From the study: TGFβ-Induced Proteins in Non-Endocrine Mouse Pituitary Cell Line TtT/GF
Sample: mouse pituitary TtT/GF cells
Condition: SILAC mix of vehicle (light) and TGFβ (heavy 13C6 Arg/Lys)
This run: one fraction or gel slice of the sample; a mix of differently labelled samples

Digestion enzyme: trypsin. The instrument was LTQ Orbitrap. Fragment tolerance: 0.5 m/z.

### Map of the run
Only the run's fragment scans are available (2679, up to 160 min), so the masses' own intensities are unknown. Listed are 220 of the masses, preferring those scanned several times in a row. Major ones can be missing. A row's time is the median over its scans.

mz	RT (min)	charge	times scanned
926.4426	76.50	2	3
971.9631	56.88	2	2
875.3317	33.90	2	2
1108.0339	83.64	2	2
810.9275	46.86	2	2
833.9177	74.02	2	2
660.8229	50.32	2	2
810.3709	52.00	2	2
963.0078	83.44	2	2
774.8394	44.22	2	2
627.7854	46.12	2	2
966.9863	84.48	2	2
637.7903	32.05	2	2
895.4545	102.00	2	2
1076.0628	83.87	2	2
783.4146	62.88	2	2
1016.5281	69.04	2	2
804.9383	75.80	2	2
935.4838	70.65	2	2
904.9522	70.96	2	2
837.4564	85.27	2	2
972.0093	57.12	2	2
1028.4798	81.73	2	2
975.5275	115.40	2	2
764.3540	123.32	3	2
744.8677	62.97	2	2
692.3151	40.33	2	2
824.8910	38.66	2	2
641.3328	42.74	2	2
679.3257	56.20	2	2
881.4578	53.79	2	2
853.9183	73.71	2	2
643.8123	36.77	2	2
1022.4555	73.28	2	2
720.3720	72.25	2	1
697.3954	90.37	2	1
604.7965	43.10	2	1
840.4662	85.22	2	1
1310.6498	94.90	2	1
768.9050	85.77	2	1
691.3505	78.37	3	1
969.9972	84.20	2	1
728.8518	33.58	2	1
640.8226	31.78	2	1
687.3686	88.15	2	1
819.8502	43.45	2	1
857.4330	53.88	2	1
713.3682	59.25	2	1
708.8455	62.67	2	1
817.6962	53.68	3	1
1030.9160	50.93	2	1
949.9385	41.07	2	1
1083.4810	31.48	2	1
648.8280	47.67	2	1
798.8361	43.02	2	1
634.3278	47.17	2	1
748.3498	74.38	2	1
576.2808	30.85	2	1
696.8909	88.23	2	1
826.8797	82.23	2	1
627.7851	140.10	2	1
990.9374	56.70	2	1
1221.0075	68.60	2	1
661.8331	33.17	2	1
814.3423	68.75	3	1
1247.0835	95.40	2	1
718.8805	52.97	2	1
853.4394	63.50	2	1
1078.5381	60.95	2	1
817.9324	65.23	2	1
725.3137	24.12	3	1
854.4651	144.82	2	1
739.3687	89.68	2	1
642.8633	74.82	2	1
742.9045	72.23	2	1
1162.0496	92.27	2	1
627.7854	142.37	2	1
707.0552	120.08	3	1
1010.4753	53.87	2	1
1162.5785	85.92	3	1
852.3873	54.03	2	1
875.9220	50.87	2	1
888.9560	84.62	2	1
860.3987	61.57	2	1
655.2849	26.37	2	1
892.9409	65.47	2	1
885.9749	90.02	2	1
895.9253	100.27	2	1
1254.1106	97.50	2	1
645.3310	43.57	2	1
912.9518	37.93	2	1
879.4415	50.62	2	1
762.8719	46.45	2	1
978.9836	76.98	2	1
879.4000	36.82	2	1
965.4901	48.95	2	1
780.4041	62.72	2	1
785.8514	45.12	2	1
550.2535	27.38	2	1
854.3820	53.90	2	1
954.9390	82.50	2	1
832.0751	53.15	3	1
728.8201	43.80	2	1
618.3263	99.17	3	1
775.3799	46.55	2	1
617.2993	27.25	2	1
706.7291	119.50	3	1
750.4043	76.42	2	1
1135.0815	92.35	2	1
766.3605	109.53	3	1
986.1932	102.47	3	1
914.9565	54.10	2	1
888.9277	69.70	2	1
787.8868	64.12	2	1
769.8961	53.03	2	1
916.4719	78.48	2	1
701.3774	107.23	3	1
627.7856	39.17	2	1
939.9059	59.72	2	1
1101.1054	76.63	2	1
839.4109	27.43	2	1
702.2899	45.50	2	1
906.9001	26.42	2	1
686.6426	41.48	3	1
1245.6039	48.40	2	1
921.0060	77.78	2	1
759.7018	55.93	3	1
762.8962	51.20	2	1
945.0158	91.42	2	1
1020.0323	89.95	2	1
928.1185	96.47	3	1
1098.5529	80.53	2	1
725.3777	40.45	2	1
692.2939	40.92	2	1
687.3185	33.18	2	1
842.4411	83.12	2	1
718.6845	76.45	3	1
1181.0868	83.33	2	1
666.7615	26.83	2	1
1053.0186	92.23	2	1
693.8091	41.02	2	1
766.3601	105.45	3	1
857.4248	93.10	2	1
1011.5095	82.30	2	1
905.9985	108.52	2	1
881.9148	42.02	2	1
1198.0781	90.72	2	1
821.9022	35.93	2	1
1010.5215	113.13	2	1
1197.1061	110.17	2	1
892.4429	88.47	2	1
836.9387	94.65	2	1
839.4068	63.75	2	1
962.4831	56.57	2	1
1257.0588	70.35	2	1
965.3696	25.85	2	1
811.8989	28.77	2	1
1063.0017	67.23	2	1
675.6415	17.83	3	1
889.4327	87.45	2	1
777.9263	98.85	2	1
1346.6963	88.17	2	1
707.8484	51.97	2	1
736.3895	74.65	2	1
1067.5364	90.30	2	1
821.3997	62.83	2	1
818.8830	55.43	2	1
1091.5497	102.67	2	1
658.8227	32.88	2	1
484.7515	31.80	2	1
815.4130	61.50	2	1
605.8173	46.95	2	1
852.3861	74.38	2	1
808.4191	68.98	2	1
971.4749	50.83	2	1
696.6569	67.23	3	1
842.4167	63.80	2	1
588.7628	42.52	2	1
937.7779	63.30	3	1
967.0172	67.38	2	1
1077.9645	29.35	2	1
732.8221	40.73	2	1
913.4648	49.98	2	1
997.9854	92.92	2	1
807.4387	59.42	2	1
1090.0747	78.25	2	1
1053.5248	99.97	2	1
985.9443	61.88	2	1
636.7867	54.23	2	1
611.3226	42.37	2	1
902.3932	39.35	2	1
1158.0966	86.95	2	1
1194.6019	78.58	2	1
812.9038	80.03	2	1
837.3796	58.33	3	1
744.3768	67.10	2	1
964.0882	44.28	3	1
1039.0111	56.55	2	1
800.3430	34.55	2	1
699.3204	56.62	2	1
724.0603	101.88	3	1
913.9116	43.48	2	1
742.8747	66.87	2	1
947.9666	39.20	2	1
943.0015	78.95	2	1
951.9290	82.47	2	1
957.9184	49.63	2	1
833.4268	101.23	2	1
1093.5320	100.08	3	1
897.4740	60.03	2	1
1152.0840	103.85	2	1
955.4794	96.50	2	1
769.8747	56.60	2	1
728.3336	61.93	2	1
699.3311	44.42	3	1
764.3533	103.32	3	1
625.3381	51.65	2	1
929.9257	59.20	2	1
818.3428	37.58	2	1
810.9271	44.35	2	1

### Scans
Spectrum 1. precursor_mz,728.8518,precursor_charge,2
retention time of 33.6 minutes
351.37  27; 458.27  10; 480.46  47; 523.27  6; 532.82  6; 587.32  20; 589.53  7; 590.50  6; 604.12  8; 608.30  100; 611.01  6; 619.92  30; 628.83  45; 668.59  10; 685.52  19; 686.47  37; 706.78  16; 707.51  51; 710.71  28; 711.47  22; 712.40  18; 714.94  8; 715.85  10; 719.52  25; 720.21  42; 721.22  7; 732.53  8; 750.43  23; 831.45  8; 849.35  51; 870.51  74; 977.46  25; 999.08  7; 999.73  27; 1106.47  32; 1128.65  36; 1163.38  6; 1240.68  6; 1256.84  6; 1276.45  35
Candidates, best first:
1) AEQEEYVQEGIR[+6.0201] | 99%
Protein: Unconventional myosin-If (Myo1f, P70248) (or a close relative)
Interpreted peaks:
351.37 → y3
480.46 → y4
608.30 → y5
707.51 → y6
870.51 → y7
999.73 → y8
1128.65 → y9
1256.84 → y10
628.83 → y10 2+
458.27 → b4
587.32 → b5
750.43 → b6
849.35 → b7
977.46 → b8
1106.47 → b9
1163.38 → b10
1276.45 → b11
619.92 → y10-H2O 2+
732.53 → b6-H2O
831.45 → b7-H2O
720.21 → parent-H2O 2+

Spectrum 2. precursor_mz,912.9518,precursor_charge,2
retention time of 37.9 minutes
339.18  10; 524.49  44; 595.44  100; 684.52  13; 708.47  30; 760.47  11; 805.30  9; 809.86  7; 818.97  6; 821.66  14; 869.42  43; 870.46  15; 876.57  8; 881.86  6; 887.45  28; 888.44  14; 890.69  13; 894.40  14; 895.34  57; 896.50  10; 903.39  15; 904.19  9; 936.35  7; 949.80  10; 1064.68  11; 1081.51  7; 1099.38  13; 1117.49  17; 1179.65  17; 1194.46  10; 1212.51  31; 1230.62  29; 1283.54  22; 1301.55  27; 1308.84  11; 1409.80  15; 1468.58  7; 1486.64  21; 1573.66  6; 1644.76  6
Candidates, best first:
1) TSVQTEDDQLIAGQSAR[+6.0201] | 99%
Protein: Catenin alpha-1 (Ctnna1, P26231) (or a close relative)
Interpreted peaks:
339.18 → y3
524.49 → y5
595.44 → y6
708.47 → y7
821.66 → y8
949.80 → y9
1064.68 → y10
1179.65 → y11
1308.84 → y12
1409.80 → y13
818.97 → y15 2+
876.57 → b8
1117.49 → b10
1230.62 → b11
1301.55 → b12
1486.64 → b14
1573.66 → b15
1644.76 → b16
760.47 → y14-H2O 2+
809.86 → y15-H2O 2+
1099.38 → b10-H2O
1212.51 → b11-H2O
1283.54 → b12-H2O
1468.58 → b14-H2O

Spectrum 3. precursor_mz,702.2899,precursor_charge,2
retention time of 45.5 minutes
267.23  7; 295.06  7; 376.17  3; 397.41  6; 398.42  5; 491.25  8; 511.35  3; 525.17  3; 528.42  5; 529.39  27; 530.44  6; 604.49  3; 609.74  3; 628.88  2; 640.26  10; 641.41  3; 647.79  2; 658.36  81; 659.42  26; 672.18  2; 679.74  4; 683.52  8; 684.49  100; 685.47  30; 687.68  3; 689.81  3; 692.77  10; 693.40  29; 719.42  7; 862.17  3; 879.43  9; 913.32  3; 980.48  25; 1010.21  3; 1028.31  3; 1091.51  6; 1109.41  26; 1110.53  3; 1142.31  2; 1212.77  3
Candidates, best first:
1) FFETC[+57.0215]DLDNDK | 99%
Protein: SPARC (Sparc, P07214)
Interpreted peaks:
376.17 → y3
491.25 → y4
604.49 → y5
719.42 → y6
879.43 → y7
980.48 → y8
1109.41 → y9
628.88 → y10 2+
295.06 → b2
525.17 → b4
913.32 → b7
1028.31 → b8
1091.51 → y9-H2O
267.23 → a2
693.40 → parent-H2O 2+
1110.53 → y9 13C

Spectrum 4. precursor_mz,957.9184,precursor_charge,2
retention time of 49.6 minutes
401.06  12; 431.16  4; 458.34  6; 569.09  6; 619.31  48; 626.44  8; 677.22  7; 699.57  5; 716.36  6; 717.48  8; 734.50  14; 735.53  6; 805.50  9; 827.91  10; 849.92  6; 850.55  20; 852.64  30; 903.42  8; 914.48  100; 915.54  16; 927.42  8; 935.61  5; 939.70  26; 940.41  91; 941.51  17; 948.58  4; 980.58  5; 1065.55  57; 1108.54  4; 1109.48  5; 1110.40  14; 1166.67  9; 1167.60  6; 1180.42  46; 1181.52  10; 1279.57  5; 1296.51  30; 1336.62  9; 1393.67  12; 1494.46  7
Candidates, best first:
1) FLC[+57.0215]TGGVDPYADPNTC[+57.0215]K | 99%
Protein: Complement factor B (Cfb, P04186)
Interpreted peaks:
619.31 → y5
734.50 → y6
805.50 → y7
1065.55 → y9
1180.42 → y10
1279.57 → y11
1336.62 → y12
827.91 → y15 2+
850.55 → b8
1110.40 → b10
1296.51 → b12
716.36 → y6-H2O
1393.67 → y13 or b13

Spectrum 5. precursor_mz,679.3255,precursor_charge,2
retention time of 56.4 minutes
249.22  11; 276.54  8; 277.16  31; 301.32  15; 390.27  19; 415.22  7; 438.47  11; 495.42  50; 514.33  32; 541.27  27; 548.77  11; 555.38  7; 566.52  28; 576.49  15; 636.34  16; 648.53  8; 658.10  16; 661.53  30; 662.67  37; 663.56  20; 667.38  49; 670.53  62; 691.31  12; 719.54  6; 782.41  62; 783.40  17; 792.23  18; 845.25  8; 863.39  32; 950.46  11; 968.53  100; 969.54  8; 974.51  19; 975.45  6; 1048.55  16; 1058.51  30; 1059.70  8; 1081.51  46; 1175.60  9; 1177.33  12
Candidates, best first:
1) FEIWDTAGQER[+6.0201] | 99%
Protein: Ras-related protein Rab-5A (Rab5a, Q9CQD1) (or a close relative)
Interpreted peaks:
438.47 → y3
495.42 → y4
566.52 → y5
667.38 → y6
782.41 → y7
968.53 → y8
1081.51 → y9
541.27 → y9 2+
277.16 → b2
390.27 → b3
576.49 → b4
691.31 → b5
863.39 → b7
1048.55 → b9
950.46 → y8-H2O
249.22 → a2
670.53 → parent-H2O 2+
783.40 → y7 13C
969.54 → y8 13C

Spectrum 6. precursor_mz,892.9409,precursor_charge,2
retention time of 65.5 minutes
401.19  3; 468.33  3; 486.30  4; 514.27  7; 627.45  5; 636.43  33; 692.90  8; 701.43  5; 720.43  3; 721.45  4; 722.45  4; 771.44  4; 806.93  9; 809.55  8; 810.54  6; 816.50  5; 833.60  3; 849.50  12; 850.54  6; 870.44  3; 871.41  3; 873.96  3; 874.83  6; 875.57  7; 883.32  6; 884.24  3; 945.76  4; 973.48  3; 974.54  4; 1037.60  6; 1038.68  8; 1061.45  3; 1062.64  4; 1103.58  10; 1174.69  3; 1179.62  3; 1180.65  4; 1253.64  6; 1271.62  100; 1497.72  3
Candidates, best first:
1) GDDLLPAGTEDYIHIR | 99%
Protein: Eukaryotic translation initiation factor 1b (Eif1b, Q9CXU9) (or a close relative)
Interpreted peaks:
701.43 → y5
816.50 → y6
1103.58 → y9
1174.69 → y10
1271.62 → y11
636.43 → y11 2+
692.90 → y12 2+
806.93 → y14 2+
401.19 → b4
514.27 → b5
1497.72 → b14
1253.64 → y11-H2O
721.45 → b8-H2O
486.30 → a5

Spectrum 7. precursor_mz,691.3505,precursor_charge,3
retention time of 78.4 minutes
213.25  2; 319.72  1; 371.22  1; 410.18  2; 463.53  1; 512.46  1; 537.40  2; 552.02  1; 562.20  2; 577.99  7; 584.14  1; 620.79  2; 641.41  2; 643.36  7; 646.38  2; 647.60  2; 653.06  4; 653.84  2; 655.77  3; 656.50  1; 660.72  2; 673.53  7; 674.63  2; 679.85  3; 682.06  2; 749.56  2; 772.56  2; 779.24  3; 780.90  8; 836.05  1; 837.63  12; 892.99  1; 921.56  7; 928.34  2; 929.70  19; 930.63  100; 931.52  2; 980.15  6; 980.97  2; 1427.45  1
Candidates, best first:
1) IVGELEQMVSEDVPLDHR[+6.0201] | 90%
Protein: Vigilin (Hdlbp, Q8VDJ3)
Interpreted peaks:
643.36 → y5
537.40 → y9 2+
780.90 → y13 2+
837.63 → y14 2+
930.63 → y16 2+
980.15 → y17 2+
577.99 → y10-H2O 2+
921.56 → y16-H2O 2+

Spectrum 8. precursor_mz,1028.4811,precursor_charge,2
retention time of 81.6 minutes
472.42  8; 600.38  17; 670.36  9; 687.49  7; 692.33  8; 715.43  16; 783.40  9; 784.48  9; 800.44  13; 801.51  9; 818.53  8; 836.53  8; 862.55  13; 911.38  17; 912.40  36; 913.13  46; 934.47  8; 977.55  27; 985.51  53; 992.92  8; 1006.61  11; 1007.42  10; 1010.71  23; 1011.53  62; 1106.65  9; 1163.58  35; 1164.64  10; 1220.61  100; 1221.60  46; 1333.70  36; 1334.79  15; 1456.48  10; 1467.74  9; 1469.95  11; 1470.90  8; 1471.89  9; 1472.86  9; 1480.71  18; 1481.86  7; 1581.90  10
Candidates, best first:
1) STNGDTFLGGEDFDQALLR | 99%
Protein: Stress-70 protein, mitochondrial (Hspa9, P38647)
Interpreted peaks:
472.42 → y4
600.38 → y5
715.43 → y6
862.55 → y7
977.55 → y8
1106.65 → y9
1163.58 → y10
1220.61 → y11
1333.70 → y12
1480.71 → y13
1581.90 → y14
934.47 → y17 2+
836.53 → b8
1456.48 → b14
818.53 → b8-H2O
1164.64 → y10 13C
1221.60 → y11 13C
1334.79 → y12 13C
1481.86 → y13 13C

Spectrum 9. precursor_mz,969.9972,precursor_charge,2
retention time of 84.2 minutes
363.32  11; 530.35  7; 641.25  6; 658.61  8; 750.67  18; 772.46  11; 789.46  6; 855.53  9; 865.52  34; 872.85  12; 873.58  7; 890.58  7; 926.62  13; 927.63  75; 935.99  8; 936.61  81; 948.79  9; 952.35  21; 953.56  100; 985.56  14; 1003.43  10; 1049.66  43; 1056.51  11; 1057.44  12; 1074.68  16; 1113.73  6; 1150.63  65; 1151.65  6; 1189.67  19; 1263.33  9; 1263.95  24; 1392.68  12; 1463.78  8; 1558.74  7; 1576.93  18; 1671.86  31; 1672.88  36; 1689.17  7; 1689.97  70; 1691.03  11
Candidates, best first:
1) FLDGNELTLADC[+57.0215]NLLPK[+6.0201] | 99%
Protein: Chloride intracellular channel protein 1 (Clic1, Q9Z1Q5)
Interpreted peaks:
363.32 → y3
750.67 → y6
865.52 → y7
936.61 → y8
1049.66 → y9
1150.63 → y10
1263.95 → y11
1392.68 → y12
789.46 → b7
890.58 → b8
1003.43 → b9
1074.68 → b10
1189.67 → b11
1463.78 → b13
1576.93 → b14
1689.97 → b15
530.35 → b5-NH3
658.61 → b6-H2O
772.46 → b7-NH3
873.58 → b8-NH3
985.56 → b9-H2O
1056.51 → b10-H2O
1057.44 → b10-NH3
1558.74 → b14-H2O
1671.86 → b15-H2O
1672.88 → b15-NH3
1151.65 → y10 13C
1691.03 → b15 13C

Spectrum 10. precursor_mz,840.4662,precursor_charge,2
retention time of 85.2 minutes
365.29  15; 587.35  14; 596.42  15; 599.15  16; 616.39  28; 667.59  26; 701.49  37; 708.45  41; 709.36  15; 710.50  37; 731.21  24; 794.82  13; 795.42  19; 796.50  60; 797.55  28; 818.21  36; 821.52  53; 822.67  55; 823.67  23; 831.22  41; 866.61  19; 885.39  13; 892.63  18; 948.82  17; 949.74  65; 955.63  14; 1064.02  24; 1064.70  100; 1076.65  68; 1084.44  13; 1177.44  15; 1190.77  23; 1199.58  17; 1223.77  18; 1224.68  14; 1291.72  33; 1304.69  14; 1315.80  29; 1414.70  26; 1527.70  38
Candidates, best first:
1) IFQNLDGALDEVVLK[+6.0201] | 99%
Protein: Procollagen-lysine,2-oxoglutarate 5-dioxygenase 1 (Plod1, Q9R0E2)
Interpreted peaks:
365.29 → y3
708.45 → y6
821.52 → y7
892.63 → y8
949.74 → y9
1064.70 → y10
1291.72 → y12
710.50 → y13 2+
616.39 → b5
731.21 → b6
1315.80 → b12
1414.70 → b13
1527.70 → b14
599.15 → b5-NH3
955.63 → b9-NH3
1199.58 → b11-NH3
831.22 → parent-H2O 2+
709.36 → y6 13C

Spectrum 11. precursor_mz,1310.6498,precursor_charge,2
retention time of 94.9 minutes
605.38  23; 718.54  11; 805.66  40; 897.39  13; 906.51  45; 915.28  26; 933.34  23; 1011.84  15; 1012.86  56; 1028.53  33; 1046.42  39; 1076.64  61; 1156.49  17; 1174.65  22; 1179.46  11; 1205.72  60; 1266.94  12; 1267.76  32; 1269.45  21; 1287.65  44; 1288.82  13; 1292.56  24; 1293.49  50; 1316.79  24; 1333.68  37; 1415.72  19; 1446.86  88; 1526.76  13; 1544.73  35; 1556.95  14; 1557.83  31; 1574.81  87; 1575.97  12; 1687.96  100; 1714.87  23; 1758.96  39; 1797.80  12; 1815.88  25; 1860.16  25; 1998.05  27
Candidates, best first:
1) SQVMDEATALQLQEGLTSIEEVTK | 99%
Protein: Plectin (Plec, Q9QXS1)
Interpreted peaks:
605.38 → y5
718.54 → y6
805.66 → y7
906.51 → y8
1076.64 → y10
1205.72 → y11
1333.68 → y12
1446.86 → y13
1574.81 → y14
1687.96 → y15
1758.96 → y16
1860.16 → y17
933.34 → b9
1046.42 → b10
1174.65 → b11
1287.65 → b12
1415.72 → b13
1544.73 → b14
1714.87 → b16
1815.88 → b17
1557.83 → y14-NH3
915.28 → b9-H2O
1028.53 → b10-H2O
1156.49 → b11-H2O
1526.76 → b14-H2O
1797.80 → b17-H2O
1998.05 → b19-H2O
1288.82 → b12 13C
1575.97 → y14 13C

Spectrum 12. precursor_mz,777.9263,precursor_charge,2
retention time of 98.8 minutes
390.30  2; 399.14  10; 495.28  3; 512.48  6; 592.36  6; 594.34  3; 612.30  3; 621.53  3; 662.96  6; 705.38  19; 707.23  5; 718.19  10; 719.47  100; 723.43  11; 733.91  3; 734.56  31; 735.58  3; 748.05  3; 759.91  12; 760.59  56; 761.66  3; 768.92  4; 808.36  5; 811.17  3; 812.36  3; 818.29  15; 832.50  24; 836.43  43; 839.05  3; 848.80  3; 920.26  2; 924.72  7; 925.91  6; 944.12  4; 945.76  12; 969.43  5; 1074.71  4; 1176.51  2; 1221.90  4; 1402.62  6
Candidates, best first:
1) EGFFELIPQDLIK[+6.0201] | 99%
Protein: E3 ubiquitin-protein ligase NEDD4 (Nedd4, P46935)
Interpreted peaks:
719.47 → y6
832.50 → y7
945.76 → y8
1074.71 → y9
1221.90 → y10
723.43 → b6
836.43 → b7
1176.51 → b10
1402.62 → b12
592.36 → b5-H2O
705.38 → b6-H2O
818.29 → b7-H2O
768.92 → parent-H2O 2+

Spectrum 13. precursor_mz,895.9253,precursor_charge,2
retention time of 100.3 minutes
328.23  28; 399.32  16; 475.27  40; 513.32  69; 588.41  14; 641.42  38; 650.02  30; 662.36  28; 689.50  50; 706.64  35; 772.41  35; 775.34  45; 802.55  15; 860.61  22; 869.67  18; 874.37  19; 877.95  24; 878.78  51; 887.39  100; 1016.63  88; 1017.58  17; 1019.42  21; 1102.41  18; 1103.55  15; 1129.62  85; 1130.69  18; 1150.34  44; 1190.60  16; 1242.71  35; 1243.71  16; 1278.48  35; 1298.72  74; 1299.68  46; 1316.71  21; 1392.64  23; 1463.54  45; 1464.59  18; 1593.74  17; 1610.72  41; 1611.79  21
Candidates, best first:
1) ADYAQLLEDMQNAFR[+6.0201] | 99%
Protein: V-type proton ATPase catalytic subunit A (Atp6v1a, P50516)
Interpreted peaks:
328.23 → y2
399.32 → y3
513.32 → y4
641.42 → y5
772.41 → y6
887.39 → y7
1016.63 → y8
1129.62 → y9
1242.71 → y10
860.61 → y14 2+
662.36 → b6
775.34 → b7
1019.42 → b9
1278.48 → b11
1392.64 → b12
1463.54 → b13
1610.72 → b14
1593.74 → b14-NH3
1017.58 → y8 13C
1130.69 → y9 13C
1243.71 → y10 13C
1464.59 → b13 13C
1611.79 → b14 13C

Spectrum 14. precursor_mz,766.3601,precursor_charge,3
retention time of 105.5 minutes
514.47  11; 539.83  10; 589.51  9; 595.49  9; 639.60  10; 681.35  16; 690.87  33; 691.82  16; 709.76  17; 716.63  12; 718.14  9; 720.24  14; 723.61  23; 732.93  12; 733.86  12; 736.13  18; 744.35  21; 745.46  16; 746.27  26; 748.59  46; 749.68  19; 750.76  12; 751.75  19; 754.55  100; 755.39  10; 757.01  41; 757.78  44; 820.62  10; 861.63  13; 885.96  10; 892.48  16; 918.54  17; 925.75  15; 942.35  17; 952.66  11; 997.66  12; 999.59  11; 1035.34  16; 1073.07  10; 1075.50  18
Candidates, best first:
1) WGEAGAEYVVESTGVFTTMEK[+6.0201] | 60%
Protein: Glyceraldehyde-3-phosphate dehydrogenase (Gapdh, P16858), if the peptide is right
Interpreted peaks:
861.63 → y7
918.54 → y8
892.48 → b17 2+
1073.07 → b20 2+
744.35 → y6-H2O

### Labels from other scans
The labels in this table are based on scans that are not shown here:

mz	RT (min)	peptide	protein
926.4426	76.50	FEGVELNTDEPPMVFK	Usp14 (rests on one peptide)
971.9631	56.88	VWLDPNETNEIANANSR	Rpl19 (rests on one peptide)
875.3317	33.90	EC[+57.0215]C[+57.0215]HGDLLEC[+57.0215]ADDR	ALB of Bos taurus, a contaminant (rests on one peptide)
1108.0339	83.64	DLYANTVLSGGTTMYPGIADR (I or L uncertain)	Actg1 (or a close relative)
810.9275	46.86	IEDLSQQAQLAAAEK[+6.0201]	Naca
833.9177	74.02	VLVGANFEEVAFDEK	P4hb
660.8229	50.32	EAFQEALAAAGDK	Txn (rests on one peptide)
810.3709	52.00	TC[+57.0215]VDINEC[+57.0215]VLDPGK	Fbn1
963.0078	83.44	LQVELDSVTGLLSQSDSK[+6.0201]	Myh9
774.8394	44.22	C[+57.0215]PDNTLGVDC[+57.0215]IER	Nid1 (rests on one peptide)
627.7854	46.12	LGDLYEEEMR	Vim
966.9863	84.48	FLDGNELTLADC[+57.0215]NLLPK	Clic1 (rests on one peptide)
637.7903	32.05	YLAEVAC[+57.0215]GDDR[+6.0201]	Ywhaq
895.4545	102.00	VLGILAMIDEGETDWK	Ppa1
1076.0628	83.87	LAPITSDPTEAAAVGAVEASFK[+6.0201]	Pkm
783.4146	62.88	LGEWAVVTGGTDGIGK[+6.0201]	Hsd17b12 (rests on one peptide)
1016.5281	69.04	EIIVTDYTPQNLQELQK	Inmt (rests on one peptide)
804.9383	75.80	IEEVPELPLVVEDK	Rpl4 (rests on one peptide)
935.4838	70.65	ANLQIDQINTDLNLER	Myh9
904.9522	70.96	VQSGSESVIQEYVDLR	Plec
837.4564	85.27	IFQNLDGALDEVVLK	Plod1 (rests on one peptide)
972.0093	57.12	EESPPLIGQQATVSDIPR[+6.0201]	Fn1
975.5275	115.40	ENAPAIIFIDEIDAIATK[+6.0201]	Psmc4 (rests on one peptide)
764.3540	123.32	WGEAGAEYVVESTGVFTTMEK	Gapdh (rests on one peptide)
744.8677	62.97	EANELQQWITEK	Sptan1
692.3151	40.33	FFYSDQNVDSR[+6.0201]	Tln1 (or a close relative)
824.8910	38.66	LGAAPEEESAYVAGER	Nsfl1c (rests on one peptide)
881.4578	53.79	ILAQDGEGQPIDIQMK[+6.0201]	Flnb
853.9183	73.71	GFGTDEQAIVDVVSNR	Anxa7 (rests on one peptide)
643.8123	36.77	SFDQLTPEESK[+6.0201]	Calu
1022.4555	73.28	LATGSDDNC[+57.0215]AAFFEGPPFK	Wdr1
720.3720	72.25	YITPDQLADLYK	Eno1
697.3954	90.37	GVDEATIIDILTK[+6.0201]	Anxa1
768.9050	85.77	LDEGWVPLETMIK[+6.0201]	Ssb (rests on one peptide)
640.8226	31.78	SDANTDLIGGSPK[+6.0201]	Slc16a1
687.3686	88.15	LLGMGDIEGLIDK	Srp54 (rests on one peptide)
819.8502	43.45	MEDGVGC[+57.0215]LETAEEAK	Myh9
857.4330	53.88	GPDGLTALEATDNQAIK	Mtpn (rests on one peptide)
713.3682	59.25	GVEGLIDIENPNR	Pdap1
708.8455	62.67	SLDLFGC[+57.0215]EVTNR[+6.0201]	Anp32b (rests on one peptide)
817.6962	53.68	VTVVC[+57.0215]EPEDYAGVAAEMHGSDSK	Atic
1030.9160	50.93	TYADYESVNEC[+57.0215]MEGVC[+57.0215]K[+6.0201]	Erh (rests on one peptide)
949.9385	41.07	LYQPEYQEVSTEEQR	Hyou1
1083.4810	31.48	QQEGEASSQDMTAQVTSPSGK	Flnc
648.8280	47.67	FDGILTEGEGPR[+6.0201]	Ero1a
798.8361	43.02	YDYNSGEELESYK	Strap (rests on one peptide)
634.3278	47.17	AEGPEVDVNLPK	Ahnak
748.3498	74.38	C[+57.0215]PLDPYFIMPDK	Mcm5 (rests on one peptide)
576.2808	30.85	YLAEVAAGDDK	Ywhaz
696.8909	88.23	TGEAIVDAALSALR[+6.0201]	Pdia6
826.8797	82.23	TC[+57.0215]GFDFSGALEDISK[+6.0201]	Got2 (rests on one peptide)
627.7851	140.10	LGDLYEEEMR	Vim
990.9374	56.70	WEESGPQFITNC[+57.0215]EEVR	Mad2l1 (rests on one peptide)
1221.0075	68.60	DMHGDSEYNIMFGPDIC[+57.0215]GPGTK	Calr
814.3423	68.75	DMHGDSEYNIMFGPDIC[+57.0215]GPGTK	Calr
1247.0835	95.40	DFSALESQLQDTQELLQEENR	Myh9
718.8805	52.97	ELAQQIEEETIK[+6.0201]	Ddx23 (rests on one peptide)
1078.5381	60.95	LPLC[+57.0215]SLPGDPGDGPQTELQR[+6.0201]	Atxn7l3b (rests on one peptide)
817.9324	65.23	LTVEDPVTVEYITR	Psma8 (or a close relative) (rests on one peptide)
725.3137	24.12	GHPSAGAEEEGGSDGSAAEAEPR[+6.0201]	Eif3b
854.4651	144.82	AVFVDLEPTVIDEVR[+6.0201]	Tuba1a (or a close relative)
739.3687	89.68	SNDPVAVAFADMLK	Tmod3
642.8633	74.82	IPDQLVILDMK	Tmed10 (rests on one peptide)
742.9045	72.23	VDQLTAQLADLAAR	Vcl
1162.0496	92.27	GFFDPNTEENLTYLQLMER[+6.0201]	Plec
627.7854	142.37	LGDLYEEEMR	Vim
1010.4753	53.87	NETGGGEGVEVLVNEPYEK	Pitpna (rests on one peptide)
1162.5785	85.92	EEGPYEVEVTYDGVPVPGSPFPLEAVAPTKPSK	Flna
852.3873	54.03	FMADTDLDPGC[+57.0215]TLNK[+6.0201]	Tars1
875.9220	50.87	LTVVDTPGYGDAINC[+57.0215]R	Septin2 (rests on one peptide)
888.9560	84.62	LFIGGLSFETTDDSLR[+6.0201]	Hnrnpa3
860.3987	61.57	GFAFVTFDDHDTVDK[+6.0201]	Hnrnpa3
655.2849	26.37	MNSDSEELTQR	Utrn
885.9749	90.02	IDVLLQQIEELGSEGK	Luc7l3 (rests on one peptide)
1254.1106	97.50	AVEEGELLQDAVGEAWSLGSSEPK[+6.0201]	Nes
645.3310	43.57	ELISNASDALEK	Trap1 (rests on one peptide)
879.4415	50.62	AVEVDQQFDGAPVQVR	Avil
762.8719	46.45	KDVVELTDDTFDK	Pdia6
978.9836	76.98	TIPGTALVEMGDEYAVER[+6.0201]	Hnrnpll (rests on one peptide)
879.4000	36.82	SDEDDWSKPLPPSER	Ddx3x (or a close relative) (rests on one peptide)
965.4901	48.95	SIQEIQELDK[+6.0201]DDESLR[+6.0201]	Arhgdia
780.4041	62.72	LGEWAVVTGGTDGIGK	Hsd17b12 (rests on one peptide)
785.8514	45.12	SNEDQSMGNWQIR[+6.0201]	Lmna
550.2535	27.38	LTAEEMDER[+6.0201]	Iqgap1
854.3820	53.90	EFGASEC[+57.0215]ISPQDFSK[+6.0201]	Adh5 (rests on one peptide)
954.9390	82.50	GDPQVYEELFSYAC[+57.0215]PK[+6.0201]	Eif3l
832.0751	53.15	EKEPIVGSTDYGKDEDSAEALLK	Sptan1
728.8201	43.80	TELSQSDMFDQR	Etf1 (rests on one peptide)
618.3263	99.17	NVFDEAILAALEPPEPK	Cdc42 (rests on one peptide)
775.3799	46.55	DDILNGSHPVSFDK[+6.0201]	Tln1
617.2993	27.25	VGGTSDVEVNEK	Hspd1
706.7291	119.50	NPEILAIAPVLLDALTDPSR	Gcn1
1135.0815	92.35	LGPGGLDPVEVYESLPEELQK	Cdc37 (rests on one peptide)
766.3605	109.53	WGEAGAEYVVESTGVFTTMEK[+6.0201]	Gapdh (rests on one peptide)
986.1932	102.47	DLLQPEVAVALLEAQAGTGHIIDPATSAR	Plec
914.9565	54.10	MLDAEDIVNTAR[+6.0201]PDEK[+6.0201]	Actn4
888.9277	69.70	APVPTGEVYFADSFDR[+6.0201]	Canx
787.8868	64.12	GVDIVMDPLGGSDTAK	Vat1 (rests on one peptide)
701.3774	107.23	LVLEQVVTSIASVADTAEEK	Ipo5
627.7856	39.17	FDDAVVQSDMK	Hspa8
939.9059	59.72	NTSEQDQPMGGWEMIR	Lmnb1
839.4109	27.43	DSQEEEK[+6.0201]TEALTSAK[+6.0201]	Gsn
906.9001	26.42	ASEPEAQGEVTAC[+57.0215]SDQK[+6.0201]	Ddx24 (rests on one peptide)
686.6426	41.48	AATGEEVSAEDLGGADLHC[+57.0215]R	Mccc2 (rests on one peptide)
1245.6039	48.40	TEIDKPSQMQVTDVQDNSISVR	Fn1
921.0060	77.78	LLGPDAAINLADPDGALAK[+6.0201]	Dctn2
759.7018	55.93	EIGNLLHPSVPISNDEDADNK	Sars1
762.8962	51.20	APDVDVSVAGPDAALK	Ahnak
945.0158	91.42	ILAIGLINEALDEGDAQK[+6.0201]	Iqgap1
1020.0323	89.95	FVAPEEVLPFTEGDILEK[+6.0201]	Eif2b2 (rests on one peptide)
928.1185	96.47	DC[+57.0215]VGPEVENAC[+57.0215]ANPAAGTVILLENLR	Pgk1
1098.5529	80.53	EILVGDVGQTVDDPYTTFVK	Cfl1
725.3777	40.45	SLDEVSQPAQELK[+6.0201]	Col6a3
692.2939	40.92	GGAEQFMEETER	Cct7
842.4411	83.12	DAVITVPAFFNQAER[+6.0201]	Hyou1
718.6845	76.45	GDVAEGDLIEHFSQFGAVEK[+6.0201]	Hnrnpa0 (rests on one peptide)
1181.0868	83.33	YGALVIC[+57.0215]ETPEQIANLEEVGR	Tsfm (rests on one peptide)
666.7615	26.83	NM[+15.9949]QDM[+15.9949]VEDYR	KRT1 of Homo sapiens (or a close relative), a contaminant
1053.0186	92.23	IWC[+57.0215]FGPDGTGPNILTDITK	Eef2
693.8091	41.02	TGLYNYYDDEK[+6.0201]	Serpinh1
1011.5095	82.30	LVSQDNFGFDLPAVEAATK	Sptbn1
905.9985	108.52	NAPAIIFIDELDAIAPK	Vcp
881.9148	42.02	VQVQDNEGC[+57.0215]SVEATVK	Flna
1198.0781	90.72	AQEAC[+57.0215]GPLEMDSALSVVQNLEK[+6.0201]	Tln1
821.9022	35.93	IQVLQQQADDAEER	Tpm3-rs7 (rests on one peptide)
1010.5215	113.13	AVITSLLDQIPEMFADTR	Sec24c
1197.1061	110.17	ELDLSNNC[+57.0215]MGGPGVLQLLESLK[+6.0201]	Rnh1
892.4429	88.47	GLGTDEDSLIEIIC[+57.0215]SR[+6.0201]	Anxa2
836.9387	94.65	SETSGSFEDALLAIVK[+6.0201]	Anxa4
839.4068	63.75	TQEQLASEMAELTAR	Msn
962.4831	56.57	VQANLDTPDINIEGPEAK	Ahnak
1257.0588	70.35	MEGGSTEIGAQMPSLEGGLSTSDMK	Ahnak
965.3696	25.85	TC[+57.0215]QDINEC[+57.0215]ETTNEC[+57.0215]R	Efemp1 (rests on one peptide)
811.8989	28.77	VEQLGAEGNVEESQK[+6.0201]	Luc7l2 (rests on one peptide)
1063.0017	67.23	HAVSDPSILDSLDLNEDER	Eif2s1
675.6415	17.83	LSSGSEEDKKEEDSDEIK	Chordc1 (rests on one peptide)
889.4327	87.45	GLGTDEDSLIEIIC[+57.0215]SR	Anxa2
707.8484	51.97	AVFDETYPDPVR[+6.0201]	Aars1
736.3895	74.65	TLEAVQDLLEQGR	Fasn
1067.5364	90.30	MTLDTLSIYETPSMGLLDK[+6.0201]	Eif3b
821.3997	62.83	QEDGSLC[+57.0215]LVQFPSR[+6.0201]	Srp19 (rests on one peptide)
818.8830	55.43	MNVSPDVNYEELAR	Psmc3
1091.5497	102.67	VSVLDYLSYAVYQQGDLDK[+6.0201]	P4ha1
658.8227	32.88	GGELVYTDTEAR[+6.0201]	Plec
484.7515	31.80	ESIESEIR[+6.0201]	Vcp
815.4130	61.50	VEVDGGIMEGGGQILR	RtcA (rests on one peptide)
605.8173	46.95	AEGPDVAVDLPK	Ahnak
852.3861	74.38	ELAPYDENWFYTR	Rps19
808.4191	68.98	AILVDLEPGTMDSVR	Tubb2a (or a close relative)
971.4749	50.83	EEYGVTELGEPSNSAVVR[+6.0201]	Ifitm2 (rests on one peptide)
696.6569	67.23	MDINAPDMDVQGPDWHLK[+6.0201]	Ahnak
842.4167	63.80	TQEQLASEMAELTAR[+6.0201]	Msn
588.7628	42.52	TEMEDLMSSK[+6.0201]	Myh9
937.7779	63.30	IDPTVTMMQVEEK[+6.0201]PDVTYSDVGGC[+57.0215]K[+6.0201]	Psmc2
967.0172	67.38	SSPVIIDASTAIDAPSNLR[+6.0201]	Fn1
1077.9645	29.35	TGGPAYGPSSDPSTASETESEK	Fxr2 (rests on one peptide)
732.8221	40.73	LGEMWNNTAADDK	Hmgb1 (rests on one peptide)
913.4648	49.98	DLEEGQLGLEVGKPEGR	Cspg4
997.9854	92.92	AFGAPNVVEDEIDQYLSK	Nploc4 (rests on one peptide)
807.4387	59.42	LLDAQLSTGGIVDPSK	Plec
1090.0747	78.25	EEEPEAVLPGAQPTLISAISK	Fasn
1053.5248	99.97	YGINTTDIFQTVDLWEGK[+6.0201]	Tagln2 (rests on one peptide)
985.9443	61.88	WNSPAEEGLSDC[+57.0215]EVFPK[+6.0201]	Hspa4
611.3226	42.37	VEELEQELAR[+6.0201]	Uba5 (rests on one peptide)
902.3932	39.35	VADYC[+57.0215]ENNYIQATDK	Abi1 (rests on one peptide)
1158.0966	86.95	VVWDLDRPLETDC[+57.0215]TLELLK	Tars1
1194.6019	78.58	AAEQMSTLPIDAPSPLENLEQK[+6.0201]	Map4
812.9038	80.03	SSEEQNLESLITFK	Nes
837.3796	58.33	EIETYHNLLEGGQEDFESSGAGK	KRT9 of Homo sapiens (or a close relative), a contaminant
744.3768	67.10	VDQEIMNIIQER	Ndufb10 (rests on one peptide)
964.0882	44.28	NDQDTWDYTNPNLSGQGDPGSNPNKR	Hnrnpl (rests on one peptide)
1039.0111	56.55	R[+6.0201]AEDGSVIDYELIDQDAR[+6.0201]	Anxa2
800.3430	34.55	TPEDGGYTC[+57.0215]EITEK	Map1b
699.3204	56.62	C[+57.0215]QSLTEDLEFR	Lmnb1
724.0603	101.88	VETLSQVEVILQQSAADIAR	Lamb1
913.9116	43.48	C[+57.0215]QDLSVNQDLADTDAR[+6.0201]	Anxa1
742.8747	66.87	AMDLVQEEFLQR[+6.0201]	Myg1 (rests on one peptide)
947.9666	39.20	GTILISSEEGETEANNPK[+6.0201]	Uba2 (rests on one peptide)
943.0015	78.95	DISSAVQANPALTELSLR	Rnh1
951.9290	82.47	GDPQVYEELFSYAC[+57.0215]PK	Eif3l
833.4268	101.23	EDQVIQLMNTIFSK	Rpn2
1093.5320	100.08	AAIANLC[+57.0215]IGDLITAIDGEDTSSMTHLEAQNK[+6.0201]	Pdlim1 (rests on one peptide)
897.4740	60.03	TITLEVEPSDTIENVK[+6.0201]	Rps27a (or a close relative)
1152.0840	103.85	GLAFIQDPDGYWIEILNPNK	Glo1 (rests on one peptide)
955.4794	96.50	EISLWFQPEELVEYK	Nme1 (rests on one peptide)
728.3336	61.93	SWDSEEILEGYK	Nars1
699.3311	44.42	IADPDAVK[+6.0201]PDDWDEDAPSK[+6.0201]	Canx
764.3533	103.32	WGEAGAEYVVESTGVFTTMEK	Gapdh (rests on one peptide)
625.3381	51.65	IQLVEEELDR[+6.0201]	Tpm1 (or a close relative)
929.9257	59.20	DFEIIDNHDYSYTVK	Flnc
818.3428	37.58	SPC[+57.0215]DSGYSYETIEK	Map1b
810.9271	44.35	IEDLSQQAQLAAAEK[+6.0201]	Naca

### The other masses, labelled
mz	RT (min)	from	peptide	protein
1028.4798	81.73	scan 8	STNGDTFLGGEDFDQALLR	Hspa9
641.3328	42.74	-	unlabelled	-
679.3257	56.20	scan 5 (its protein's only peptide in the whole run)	FEIWDTAGQER[+6.0201]	Rab5a (or a close relative) (rests on one peptide)
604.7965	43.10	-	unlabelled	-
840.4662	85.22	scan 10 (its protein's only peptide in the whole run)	IFQNLDGALDEVVLK[+6.0201]	Plod1 (rests on one peptide)
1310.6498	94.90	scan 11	SQVMDEATALQLQEGLTSIEEVTK	Plec
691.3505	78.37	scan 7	IVGELEQMVSEDVPLDHR[+6.0201]	Hdlbp
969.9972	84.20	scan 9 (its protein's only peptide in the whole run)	FLDGNELTLADC[+57.0215]NLLPK[+6.0201]	Clic1 (rests on one peptide)
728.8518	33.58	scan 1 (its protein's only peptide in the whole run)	AEQEEYVQEGIR[+6.0201]	Myo1f (or a close relative) (rests on one peptide)
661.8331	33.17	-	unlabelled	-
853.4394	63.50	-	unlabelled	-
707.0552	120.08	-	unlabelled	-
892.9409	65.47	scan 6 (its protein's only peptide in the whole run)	GDDLLPAGTEDYIHIR	Eif1b (or a close relative) (rests on one peptide)
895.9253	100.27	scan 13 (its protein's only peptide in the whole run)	ADYAQLLEDMQNAFR[+6.0201]	Atp6v1a (rests on one peptide)
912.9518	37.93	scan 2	TSVQTEDDQLIAGQSAR[+6.0201]	Ctnna1 (or a close relative)
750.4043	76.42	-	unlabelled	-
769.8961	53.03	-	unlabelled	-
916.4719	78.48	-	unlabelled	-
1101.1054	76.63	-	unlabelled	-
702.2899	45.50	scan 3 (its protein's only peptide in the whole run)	FFETC[+57.0215]DLDNDK	Sparc (rests on one peptide)
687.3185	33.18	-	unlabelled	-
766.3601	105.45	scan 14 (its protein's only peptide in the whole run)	WGEAGAEYVVESTGVFTTMEK[+6.0201] (uncertain)	Gapdh, if the peptide is right (rests on one peptide)
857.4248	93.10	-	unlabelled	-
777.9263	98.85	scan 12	EGFFELIPQDLIK[+6.0201]	Nedd4
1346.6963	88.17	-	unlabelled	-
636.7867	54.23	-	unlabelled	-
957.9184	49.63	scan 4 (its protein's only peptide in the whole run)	FLC[+57.0215]TGGVDPYADPNTC[+57.0215]K	Cfb (rests on one peptide)
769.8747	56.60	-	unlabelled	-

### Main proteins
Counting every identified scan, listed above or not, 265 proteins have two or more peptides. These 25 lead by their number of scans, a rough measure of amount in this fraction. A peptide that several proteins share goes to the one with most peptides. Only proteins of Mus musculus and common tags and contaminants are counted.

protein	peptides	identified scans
Actin, cytoplasmic 2 (Actg1, P63260) (or a close relative)	4	148
AHNAK nucleoprotein (Ahnak, E9Q616)	36	52
Plectin (Plec, Q9QXS1)	28	46
Filamin-A (Flna, Q8BTM8)	18	40
Myosin-9 (Myh9, Q8VDD5)	23	37
Alpha-enolase (Eno1, P17182)	4	36
Pyruvate kinase PKM (Pkm, P52480)	8	27
Endoplasmin (Hsp90b1, P08113)	3	26
Alpha-actinin-1 (Actn1, Q7TPR4)	13	23
Filamin-B (Flnb, Q80X90)	11	20
Vimentin (Vim, P20152)	6	20
Nestin (Nes, Q6P5H2)	13	19
Protein disulfide-isomerase (P4hb, P09103)	5	18
Fibronectin (Fn1, P11276)	6	16
Heat shock protein HSP 90-beta (Hsp90ab1, P11499)	9	15
Talin-1 (Tln1, P26039)	9	15
60 kDa heat shock protein, mitochondrial (Hspd1, P63038)	7	14
Elongation factor 2 (Eef2, P58252)	8	13
Spectrin beta chain, non-erythrocytic 1 (Sptbn1, Q62261)	10	12
Heat shock 70 kDa protein 4 (Hspa4, Q61316)	8	12
Clathrin heavy chain 1 (Cltc, Q68FD5)	8	11
Vinculin (Vcl, Q64727)	7	11
Endoplasmic reticulum chaperone BiP (Hspa5, P20029)	7	11
Calnexin (Canx, P35564)	6	11
T-complex protein 1 subunit beta (Cct2, P80314)	5	11